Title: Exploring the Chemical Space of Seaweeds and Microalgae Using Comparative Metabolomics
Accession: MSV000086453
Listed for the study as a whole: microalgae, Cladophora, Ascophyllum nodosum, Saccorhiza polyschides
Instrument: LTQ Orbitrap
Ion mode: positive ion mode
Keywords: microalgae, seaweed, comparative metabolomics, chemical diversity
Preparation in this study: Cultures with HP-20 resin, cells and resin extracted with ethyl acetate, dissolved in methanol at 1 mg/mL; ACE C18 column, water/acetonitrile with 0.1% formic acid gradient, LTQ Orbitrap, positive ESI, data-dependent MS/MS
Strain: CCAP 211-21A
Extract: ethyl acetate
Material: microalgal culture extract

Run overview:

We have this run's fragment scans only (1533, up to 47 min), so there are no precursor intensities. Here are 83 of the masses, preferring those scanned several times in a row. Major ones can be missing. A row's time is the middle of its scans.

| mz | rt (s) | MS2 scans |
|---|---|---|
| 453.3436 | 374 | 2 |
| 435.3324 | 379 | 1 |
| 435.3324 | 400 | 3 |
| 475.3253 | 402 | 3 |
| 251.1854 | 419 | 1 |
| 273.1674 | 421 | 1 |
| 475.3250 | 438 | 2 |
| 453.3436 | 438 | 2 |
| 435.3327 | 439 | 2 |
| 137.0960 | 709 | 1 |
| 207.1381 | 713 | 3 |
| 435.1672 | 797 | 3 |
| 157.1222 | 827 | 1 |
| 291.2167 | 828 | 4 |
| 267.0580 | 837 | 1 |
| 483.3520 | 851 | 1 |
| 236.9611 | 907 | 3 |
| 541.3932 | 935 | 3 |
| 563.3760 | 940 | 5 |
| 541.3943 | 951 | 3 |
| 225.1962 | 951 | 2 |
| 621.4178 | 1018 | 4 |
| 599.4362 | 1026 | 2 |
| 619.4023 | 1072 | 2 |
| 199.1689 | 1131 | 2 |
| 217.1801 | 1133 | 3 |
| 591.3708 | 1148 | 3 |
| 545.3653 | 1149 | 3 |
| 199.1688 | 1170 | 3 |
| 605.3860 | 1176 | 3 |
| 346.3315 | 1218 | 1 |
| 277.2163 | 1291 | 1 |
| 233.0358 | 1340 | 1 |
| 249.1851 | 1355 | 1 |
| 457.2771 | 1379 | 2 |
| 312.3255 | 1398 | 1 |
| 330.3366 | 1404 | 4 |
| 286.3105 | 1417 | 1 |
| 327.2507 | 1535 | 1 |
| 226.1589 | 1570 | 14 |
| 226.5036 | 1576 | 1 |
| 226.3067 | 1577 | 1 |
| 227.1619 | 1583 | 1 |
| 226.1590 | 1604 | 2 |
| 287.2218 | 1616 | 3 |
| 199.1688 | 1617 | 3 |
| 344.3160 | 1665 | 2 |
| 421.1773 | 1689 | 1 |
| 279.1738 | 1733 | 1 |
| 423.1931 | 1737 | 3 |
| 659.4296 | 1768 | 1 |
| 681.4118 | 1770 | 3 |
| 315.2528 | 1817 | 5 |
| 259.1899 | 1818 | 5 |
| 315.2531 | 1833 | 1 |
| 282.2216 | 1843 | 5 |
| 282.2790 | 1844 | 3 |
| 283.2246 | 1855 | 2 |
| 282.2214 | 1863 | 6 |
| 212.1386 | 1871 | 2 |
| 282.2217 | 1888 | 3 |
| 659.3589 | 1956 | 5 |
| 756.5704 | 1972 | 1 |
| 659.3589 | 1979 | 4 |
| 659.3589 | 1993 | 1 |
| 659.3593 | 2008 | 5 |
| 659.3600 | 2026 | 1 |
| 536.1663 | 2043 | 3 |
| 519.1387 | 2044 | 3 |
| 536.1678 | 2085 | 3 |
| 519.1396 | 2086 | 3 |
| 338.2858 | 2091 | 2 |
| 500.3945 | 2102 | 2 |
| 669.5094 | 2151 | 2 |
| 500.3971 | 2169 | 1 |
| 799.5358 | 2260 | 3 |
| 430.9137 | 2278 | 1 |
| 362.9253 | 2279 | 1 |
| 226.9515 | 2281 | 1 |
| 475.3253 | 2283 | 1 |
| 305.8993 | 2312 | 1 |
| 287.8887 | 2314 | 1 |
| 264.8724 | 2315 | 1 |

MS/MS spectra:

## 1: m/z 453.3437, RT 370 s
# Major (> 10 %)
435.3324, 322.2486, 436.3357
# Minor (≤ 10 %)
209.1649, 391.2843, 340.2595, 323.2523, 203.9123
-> [M+H]+ of C24H44N4O4; best candidate, uncertain: O=C1CCCCCNC(=O)CCCCCNC(=O)CCCCCNC(=O)CCCCCN1. Likely class: Lactams.
Candidates for C24H44N4O4 [M+H]+, with the chance of each: 65% O=C1CCCCCNC(=O)CCCCCNC(=O)CCCCCNC(=O)CCCCCN1; 35% not listed
Peak assignments: 435.3324 C24H43N4O3+ (H2O lost); 322.2486 C18H32N3O2+; 209.1649 C12H21N2O+

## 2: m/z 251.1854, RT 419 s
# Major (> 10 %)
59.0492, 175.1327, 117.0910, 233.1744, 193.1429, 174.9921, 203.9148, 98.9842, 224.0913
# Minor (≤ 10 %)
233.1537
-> [M+H]+ of C12H26O5; best candidate, uncertain: Tetrapropylene glycol, CC(O)COC(C)COC(C)COC(C)CO. Likely class: Organooxygen compounds.
Candidates for C12H26O5 [M+H]+, with the chance of each: 66% Tetrapropylene glycol, CC(O)COC(C)COC(C)COC(C)CO; 34% not listed
Peak assignments: 233.1744 C12H25O4+ (H2O lost); 193.1429 C9H21O4+ (C3H6O lost); 175.1327 C9H19O3+ (C3H8O2 lost); 117.0910 C6H13O2+; 59.0492 C3H7O+

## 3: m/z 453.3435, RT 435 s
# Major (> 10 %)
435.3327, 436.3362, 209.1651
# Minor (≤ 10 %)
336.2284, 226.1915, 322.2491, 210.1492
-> [M+H]+ of C24H44N4O4; best candidate, uncertain: O=C1CCCCC(=O)NCCCCCCNC(=O)CCCCC(=O)NCCCCCCN1. Likely class: Lactams.
Candidates for C24H44N4O4 [M+H]+, with the chance of each: 65% O=C1CCCCC(=O)NCCCCCCNC(=O)CCCCC(=O)NCCCCCCN1; 8% O=C1CCCCCNC(=O)CCCCCNC(=O)CCCCCNC(=O)CCCCCN1; 27% not listed
Peak assignments: 435.3327 C24H43N4O3+ (H2O lost); 336.2284 C18H30N3O3+; 226.1915 C12H24N3O+; 209.1651 C12H21N2O+

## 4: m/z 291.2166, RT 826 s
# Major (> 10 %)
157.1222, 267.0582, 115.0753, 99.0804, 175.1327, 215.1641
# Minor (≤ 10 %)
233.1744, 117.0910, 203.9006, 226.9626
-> C15H31O5+; most likely C15H30O5 as [M+H]+. No structure assigned.
Candidates for C15H30O5 [M+H]+, with the chance of each: 19% C=CCOCC(C)OCC(C)OCC(C)OCC(C)O; 12% C=CCOCC(CC)(CO)COCC(CC)(CO)CO; 69% not listed
Peak assignments: 233.1744 C12H25O4+ (C3H6O lost); 215.1641 C12H23O3+ (C3H8O2 lost); 175.1327 C9H19O3+; 157.1222 C9H17O2+; 117.0910 C6H13O2+; 115.0753 C6H11O2+; 99.0804 C6H11O+

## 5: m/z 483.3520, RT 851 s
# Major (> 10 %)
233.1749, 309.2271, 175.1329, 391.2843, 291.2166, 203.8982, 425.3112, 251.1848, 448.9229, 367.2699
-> [M+H]+ of C24H50O9; best candidate, uncertain: PPG (8), CC(O)COC(C)COC(C)COC(C)COC(C)COC(C)COC(C)COC(C)CO. Likely class: Organooxygen compounds.
Candidates for C24H50O9 [M+H]+, with the chance of each: 62% PPG (8), CC(O)COC(C)COC(C)COC(C)COC(C)COC(C)COC(C)COC(C)CO; 6% OCCCOCCCOCCCOCCCOCCCOCCCOCCCOCCCO; 32% not listed
Peak assignments: 425.3112 C21H45O8+ (C3H6O lost); 367.2699 C18H39O7+; 309.2271 C15H33O6+; 291.2166 C15H31O5+; 251.1848 C12H27O5+; 233.1749 C12H25O4+; 175.1329 C9H19O3+

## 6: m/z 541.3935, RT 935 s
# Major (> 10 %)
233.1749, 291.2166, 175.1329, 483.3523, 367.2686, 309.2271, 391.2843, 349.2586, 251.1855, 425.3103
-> Likely PPG (9), CC(O)COC(C)COC(C)COC(C)COC(C)COC(C)COC(C)COC(C)COC(C)CO (C27H56O10, [M+H]+).
Candidates for C27H56O10 [M+H]+, with the chance of each: 73% PPG (9), CC(O)COC(C)COC(C)COC(C)COC(C)COC(C)COC(C)COC(C)COC(C)CO; 27% not listed
Peak assignments: 483.3523 C24H51O9+ (C3H6O lost); 425.3103 C21H45O8+; 367.2686 C18H39O7+; 349.2586 C18H37O6+; 309.2271 C15H33O6+; 291.2166 C15H31O5+; 251.1855 C12H27O5+; 233.1749 C12H25O4+; 175.1329 C9H19O3+

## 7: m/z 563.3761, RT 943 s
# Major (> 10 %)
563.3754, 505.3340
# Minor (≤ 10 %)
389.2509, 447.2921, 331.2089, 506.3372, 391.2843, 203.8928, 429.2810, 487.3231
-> [M+Na]+ of C27H56O10; a weak lead is PPG (9), CC(O)COC(C)COC(C)COC(C)COC(C)COC(C)COC(C)COC(C)COC(C)CO or something close to it.
Candidates for C27H56O10 [M+Na]+, with the chance of each: 47% PPG (9), CC(O)COC(C)COC(C)COC(C)COC(C)COC(C)COC(C)COC(C)COC(C)CO; 53% not listed
Peak assignments: 563.3754 precursor; 505.3340 C24H50NaO9+ (C3H6O lost); 487.3231 C24H48NaO8+ (C3H8O2 lost); 447.2921 C21H44NaO8+; 429.2810 C21H42NaO7+; 391.2843 C24H39O4+; 389.2509 C18H38NaO7+; 331.2089 C15H32NaO6+

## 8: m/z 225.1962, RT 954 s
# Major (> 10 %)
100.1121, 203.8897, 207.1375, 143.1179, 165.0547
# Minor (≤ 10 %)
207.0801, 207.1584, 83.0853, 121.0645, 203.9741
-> Likely Dicyclohexylurea, O=C(NC1CCCCC1)NC1CCCCC1 (C13H24N2O, [M+H]+).
Candidates for C13H24N2O [M+H]+, with the chance of each: 77% Dicyclohexylurea, O=C(NC1CCCCC1)NC1CCCCC1; 23% not listed
Peak assignments: 143.1179 C7H15N2O+ (piece *NC(=O)NC1CCCCC1); 121.0645 C8H9O+; 100.1121 C6H14N+ (piece *NC1CCCCC1); 83.0853 C6H11+ (piece *C1CCCCC1)

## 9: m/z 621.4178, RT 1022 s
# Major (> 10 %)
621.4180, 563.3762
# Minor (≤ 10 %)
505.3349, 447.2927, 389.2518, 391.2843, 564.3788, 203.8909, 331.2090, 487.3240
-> Likely PPG (10), CC(O)COC(C)COC(C)COC(C)COC(C)COC(C)COC(C)COC(C)COC(C)COC(C)CO (C30H62O11, [M+Na]+).
Candidates for C30H62O11 [M+Na]+, with the chance of each: 73% PPG (10), CC(O)COC(C)COC(C)COC(C)COC(C)COC(C)COC(C)COC(C)COC(C)COC(C)CO; 5% CC(O)COC(C)COC(C)COC(C)COC(C)COCC(C)OCC(C)OCC(C)OCC(C)OCC(C)O; 22% not listed
Peak assignments: 621.4180 precursor; 563.3762 C27H56NaO10+ (C3H6O lost); 505.3349 C24H50NaO9+; 487.3240 C24H48NaO8+; 447.2927 C21H44NaO8+; 389.2518 C18H38NaO7+; 331.2090 C15H32NaO6+

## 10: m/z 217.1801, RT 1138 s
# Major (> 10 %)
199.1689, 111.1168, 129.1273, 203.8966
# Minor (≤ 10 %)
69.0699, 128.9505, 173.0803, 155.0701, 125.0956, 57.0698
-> C12H25O3+; most likely C12H24O3 as [M+H]+. No structure assigned.
Candidates for C12H24O3 [M+H]+, with the chance of each: 10% CC(C)C(=O)OCC(C)(C)C(O)C(C)C; 3% 3-hydroxy-2,4,4-trimethylpentyl 2-methylpropanoate, CC(C)C(=O)OCC(C)C(O)C(C)(C)C; 87% not listed
Peak assignments: 199.1689 C12H23O2+ (H2O lost); 129.1273 C8H17O+ (C4H8O2 lost); 111.1168 C8H15+; 69.0699 C5H9+

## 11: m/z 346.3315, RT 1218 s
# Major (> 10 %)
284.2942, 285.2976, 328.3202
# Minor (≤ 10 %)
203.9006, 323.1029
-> [M+H]+ of C20H43NO3; a weak lead is 2-[2-(2-hydroxyethoxy)ethyl-tetradecylamino]ethanol, CCCCCCCCCCCCCCN(CCO)CCOCCO or something close to it.
Peak assignments: 328.3202 C20H42NO2+ (H2O lost); 284.2942 C18H38NO+ (C2H6O2 lost)

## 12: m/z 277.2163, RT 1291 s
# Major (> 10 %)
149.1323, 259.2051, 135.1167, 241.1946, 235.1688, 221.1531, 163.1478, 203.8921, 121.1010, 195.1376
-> Tentatively the lipid FA 18:4 (C18H28O2, [M+H]+).
Peak assignments: 259.2051 C18H27O+ (H2O lost); 241.1946 C18H25+ (2 H2O lost); 235.1688 C15H23O2+ (C3H6 lost); 221.1531 C14H21O2+ (C4H8 lost); 195.1376 C12H19O2+ (C6H10 lost); 163.1478 C12H19+; 149.1323 C11H17+; 135.1167 C10H15+; 121.1010 C9H13+

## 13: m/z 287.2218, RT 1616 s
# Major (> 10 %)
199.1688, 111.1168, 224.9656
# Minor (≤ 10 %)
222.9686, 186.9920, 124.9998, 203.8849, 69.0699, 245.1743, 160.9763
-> C16H31O4+; most likely C16H30O4 as [M+H]+. No structure assigned.
Candidates for C16H30O4 [M+H]+, with the chance of each: 19% 2,2,4-Trimethyl-1,3-pentadienol diisobutyrate, CC(C)C(=O)OCC(C)(C)C(OC(=O)C(C)C)C(C)C; 4% CCCOC(=O)C(C)(C)CCC(C)(C)C(=O)OCCC (in silico); 3% dipropyl 2-(2-methylpropyl)-2-propan-2-ylpropanedioate, CCCOC(=O)C(CC(C)C)(C(=O)OCCC)C(C)C; 74% not listed
Peak assignments: 199.1688 C12H23O2+ (C4H8O2 lost); 111.1168 C8H15+

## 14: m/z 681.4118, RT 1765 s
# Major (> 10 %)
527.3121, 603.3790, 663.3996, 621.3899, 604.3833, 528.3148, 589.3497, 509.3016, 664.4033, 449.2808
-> [M+Na]+ of C42H58O6; best candidate, uncertain: Fucoxanthin, CC(=O)OC1CC(C)(C)C(=C=CC(C)=CC=CC(C)=CC=CC=C(C)C=CC=C(C)C(=O)CC23OC2(C)CC(O)CC3(C)C)C(C)(O)C1.

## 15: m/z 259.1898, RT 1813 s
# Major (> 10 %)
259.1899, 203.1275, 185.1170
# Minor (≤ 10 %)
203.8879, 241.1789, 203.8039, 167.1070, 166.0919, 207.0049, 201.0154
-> C14H27O4+; most likely C14H26O4 as [M+H]+. No structure assigned. A better scan would help confirm this.
Candidates for C14H26O4 [M+H]+, with the chance of each: 8% dibutyladipate, CCCCOC(=O)CCCCC(=O)OCCCC; 4% Diisobutyl adipate, CC(C)COC(=O)CCCCC(=O)OCC(C)C; 3% 10-butoxy-10-oxodecanoic acid, CCCCOC(=O)CCCCCCCCC(=O)O (in silico); 85% not listed
Peak assignments: 259.1899 precursor; 241.1789 C14H25O3+ (H2O lost); 203.1275 C10H19O4+ (C4H8 lost); 185.1170 C10H17O3+ (C4H10O lost)

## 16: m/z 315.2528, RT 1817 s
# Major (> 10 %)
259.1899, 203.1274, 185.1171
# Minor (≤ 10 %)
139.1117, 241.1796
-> Likely Dibutyl sebacate, CCCCOC(=O)CCCCCCCCC(=O)OCCCC (C18H34O4, [M+H]+). Likely class: Fatty Acyls.
Candidates for C18H34O4 [M+H]+, with the chance of each: 87% Dibutyl sebacate, CCCCOC(=O)CCCCCCCCC(=O)OCCCC; 13% not listed
Peak assignments: 259.1899 C14H27O4+ (piece *OC(=O)CCCCCCCCC(=O)OCCCC); 203.1274 C10H19O4+; 185.1171 C10H17O3+

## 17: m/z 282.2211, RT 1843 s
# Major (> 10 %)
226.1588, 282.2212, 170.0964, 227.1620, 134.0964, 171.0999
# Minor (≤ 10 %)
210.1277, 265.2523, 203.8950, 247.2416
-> C20H28N+; most likely C20H27N as [M+H]+. No structure assigned. Likely class: Benzene and substituted derivatives.
Candidates for C20H27N [M+H]+, with the chance of each: 29% DBDPA, CC(C)(C)c1ccc(Nc2ccc(C(C)(C)C)cc2)cc1; 71% not listed
Peak assignments: 282.2212 precursor; 226.1588 C16H20N+ (C4H8 lost); 210.1277 C15H16N+ (C5H12 lost); 170.0964 C12H12N+; 134.0964 C9H12N+

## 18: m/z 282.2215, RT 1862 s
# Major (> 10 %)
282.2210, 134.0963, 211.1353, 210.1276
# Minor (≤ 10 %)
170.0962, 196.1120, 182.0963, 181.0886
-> C20H28N+; most likely C20H27N as [M+H]+. No structure assigned. Likely class: Benzene and substituted derivatives.
Candidates for C20H27N [M+H]+, with the chance of each: 32% N-phenyl-4-(2,4,4-trimethylpentan-2-yl)aniline, CC(C)(C)CC(C)(C)c1ccc(Nc2ccccc2)cc1; 4% DBDPA, CC(C)(C)c1ccc(Nc2ccc(C(C)(C)C)cc2)cc1; 64% not listed
Peak assignments: 282.2210 precursor; 211.1353 C15H17N+•; 210.1276 C15H16N+ (C5H12 lost); 196.1120 C14H14N+ (C6H14 lost); 170.0962 C12H12N+; 134.0963 C9H12N+

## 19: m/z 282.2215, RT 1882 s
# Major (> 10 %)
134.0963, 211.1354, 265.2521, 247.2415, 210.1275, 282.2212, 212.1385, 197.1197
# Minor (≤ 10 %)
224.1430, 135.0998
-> C20H28N+; most likely C20H27N as [M+H]+. No structure assigned. Likely class: Benzene and substituted derivatives.
Candidates for C20H27N [M+H]+, with the chance of each: 32% N-phenyl-4-(2,4,4-trimethylpentan-2-yl)aniline, CC(C)(C)CC(C)(C)c1ccc(Nc2ccccc2)cc1; 4% DBDPA, CC(C)(C)c1ccc(Nc2ccc(C(C)(C)C)cc2)cc1; 64% not listed
Peak assignments: 282.2212 precursor; 224.1430 C16H18N+ (C4H10 lost); 211.1354 C15H17N+•; 210.1275 C15H16N+ (C5H12 lost); 197.1197 C14H15N+•; 134.0963 C9H12N+

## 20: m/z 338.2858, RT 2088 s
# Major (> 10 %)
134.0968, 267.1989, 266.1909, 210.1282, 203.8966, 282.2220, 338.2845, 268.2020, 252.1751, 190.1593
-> Likely CC(C)(C)CC(C)(C)c1ccc(Nc2ccc(C(C)(C)C)cc2)cc1 (C24H35N, [M+H]+). Likely class: Benzene and substituted derivatives.
Candidates for C24H35N [M+H]+, with the chance of each: 72% CC(C)(C)CC(C)(C)c1ccc(Nc2ccc(C(C)(C)C)cc2)cc1; 28% not listed
Peak assignments: 338.2845 precursor; 282.2220 C20H28N+ (C4H8 lost); 267.1989 C19H25N+•; 266.1909 C19H24N+ (piece *C(C)(C)c1ccc(Nc2ccc(C(C)(C)C)cc2)cc1); 252.1751 C18H22N+ (C6H14 lost); 210.1282 C15H16N+; 190.1593 C13H20N+; 134.0968 C9H12N+

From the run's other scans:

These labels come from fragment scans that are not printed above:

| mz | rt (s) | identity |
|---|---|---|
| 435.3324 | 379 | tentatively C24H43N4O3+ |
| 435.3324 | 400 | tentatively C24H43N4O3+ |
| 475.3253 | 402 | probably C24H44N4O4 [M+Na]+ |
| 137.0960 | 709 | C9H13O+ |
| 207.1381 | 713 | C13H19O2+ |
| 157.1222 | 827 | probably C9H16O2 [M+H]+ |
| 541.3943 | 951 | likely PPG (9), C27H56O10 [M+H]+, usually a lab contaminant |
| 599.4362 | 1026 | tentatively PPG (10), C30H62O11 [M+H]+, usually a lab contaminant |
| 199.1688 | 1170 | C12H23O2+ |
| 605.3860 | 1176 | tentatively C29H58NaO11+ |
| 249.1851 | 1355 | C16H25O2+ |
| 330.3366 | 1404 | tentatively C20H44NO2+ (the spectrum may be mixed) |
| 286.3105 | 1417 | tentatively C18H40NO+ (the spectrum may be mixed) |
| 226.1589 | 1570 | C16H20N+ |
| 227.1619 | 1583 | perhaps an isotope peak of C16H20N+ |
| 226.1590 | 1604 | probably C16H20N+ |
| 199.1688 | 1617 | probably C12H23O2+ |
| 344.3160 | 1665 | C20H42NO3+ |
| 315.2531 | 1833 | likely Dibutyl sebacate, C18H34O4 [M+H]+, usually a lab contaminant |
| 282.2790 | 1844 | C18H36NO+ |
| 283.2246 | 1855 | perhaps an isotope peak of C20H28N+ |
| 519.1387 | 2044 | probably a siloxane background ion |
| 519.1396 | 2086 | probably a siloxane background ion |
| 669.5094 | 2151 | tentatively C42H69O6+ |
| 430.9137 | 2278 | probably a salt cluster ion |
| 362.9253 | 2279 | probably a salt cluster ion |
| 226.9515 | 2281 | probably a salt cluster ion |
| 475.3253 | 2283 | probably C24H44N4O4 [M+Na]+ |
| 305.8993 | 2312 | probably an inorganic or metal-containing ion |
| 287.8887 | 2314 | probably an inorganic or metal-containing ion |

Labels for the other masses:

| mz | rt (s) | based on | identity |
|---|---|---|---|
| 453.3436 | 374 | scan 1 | tentatively O=C1CCCCCNC(=O)CCCCCNC(=O)CCCCCNC(=O)CCCCCN1, C24H44N4O4 [M+H]+, usually a lab contaminant |
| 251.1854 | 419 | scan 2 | tentatively Tetrapropylene glycol, C12H26O5 [M+H]+, usually a lab contaminant |
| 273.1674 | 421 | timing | probably [M+Na]+ of the molecule that gives 251.1854 (tentatively Tetrapropylene glycol), usually a lab contaminant |
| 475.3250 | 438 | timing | probably [M+Na]+ of the molecule that gives 453.3436 (tentatively O=C1CCCCC(=O)NCCCCCCNC(=O)CCCCC(=O)NCCCCCCN1), usually a lab contaminant |
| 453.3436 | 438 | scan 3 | tentatively O=C1CCCCC(=O)NCCCCCCNC(=O)CCCCC(=O)NCCCCCCN1, C24H44N4O4 [M+H]+, usually a lab contaminant |
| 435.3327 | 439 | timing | probably [M+H-H2O]+ of the molecule that gives 453.3436 (tentatively O=C1CCCCC(=O)NCCCCCCNC(=O)CCCCC(=O)NCCCCCCN1), usually a lab contaminant |
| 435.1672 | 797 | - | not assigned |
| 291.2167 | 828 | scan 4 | probably C15H30O5 [M+H]+ |
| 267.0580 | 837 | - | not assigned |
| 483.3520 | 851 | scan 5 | tentatively PPG (8), C24H50O9 [M+H]+, usually a lab contaminant |
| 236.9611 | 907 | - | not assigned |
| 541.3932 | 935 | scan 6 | likely PPG (9), C27H56O10 [M+H]+, usually a lab contaminant |
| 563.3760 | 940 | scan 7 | tentatively PPG (9) or an isomer, C27H56O10 [M+Na]+, usually a lab contaminant |
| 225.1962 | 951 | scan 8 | likely Dicyclohexylurea, C13H24N2O [M+H]+, usually a lab contaminant |
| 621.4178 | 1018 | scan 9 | likely PPG (10), C30H62O11 [M+Na]+, usually a lab contaminant |
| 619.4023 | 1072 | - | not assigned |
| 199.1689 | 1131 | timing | probably [M+H-H2O]+ of the molecule that gives 217.1801 (C12H24O3) |
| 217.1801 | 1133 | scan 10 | probably C12H24O3 [M+H]+ |
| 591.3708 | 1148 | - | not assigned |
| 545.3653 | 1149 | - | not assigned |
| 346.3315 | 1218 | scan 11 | tentatively 2-[2-(2-hydroxyethoxy)ethyl-tetradecylamino]ethanol or an isomer, C20H43NO3 [M+H]+, usually a lab contaminant |
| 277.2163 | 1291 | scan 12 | tentatively FA 18:4, C18H28O2 [M+H]+ |
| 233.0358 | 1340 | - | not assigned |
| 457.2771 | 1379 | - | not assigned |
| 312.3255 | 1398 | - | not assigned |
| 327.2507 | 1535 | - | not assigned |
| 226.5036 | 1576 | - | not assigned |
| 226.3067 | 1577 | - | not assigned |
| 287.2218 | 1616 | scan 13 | probably C16H30O4 [M+H]+ |
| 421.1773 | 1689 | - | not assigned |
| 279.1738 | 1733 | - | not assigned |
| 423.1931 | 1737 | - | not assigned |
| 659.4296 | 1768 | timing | probably [M+H]+ of the molecule that gives 681.4118 (tentatively Fucoxanthin) |
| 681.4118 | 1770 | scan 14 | tentatively Fucoxanthin, C42H58O6 [M+Na]+ |
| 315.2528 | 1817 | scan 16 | likely Dibutyl sebacate, C18H34O4 [M+H]+, usually a lab contaminant |
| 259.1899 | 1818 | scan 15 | probably C14H26O4 [M+H]+ |
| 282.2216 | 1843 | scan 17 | probably C20H27N [M+H]+ |
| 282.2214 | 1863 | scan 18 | probably C20H27N [M+H]+ |
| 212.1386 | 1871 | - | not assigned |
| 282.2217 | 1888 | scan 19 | probably C20H27N [M+H]+ |
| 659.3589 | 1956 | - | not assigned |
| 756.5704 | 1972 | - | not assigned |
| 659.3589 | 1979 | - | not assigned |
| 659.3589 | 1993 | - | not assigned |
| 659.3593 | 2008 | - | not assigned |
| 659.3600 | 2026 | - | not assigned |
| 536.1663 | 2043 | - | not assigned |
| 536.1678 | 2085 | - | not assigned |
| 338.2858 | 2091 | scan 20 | likely CC(C)(C)CC(C)(C)c1ccc(Nc2ccc(C(C)(C)C)cc2)cc1, C24H35N [M+H]+, usually a lab contaminant |
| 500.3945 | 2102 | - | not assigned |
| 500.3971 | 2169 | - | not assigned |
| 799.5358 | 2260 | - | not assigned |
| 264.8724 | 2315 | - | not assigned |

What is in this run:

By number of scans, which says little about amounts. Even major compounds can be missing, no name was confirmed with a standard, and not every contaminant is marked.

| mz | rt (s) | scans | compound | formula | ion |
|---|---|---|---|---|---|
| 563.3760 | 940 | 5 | tentatively PPG (9) or an isomer, usually a lab contaminant | C27H56O10 | [M+Na]+ |
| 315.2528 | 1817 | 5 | likely Dibutyl sebacate, usually a lab contaminant | C18H34O4 | [M+H]+ |
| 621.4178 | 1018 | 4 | likely PPG (10), usually a lab contaminant | C30H62O11 | [M+Na]+ |
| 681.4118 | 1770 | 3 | tentatively Fucoxanthin | C42H58O6 | [M+Na]+ |
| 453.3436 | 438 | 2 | tentatively O=C1CCCCC(=O)NCCCCCCNC(=O)CCCCC(=O)NCCCCCCN1, usually a lab contaminant | C24H44N4O4 | [M+H]+ |
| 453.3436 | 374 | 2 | tentatively O=C1CCCCCNC(=O)CCCCCNC(=O)CCCCCNC(=O)CCCCCN1, usually a lab contaminant | C24H44N4O4 | [M+H]+ |
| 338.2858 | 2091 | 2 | likely CC(C)(C)CC(C)(C)c1ccc(Nc2ccc(C(C)(C)C)cc2)cc1, usually a lab contaminant | C24H35N | [M+H]+ |
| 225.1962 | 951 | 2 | likely Dicyclohexylurea, usually a lab contaminant | C13H24N2O | [M+H]+ |
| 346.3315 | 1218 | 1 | tentatively 2-[2-(2-hydroxyethoxy)ethyl-tetradecylamino]ethanol or an isomer, usually a lab contaminant | C20H43NO3 | [M+H]+ |
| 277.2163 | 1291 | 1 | tentatively FA 18:4 | C18H28O2 | [M+H]+ |
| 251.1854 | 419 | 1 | tentatively Tetrapropylene glycol, usually a lab contaminant | C12H26O5 | [M+H]+ |
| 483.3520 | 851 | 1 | tentatively PPG (8), usually a lab contaminant | C24H50O9 | [M+H]+ |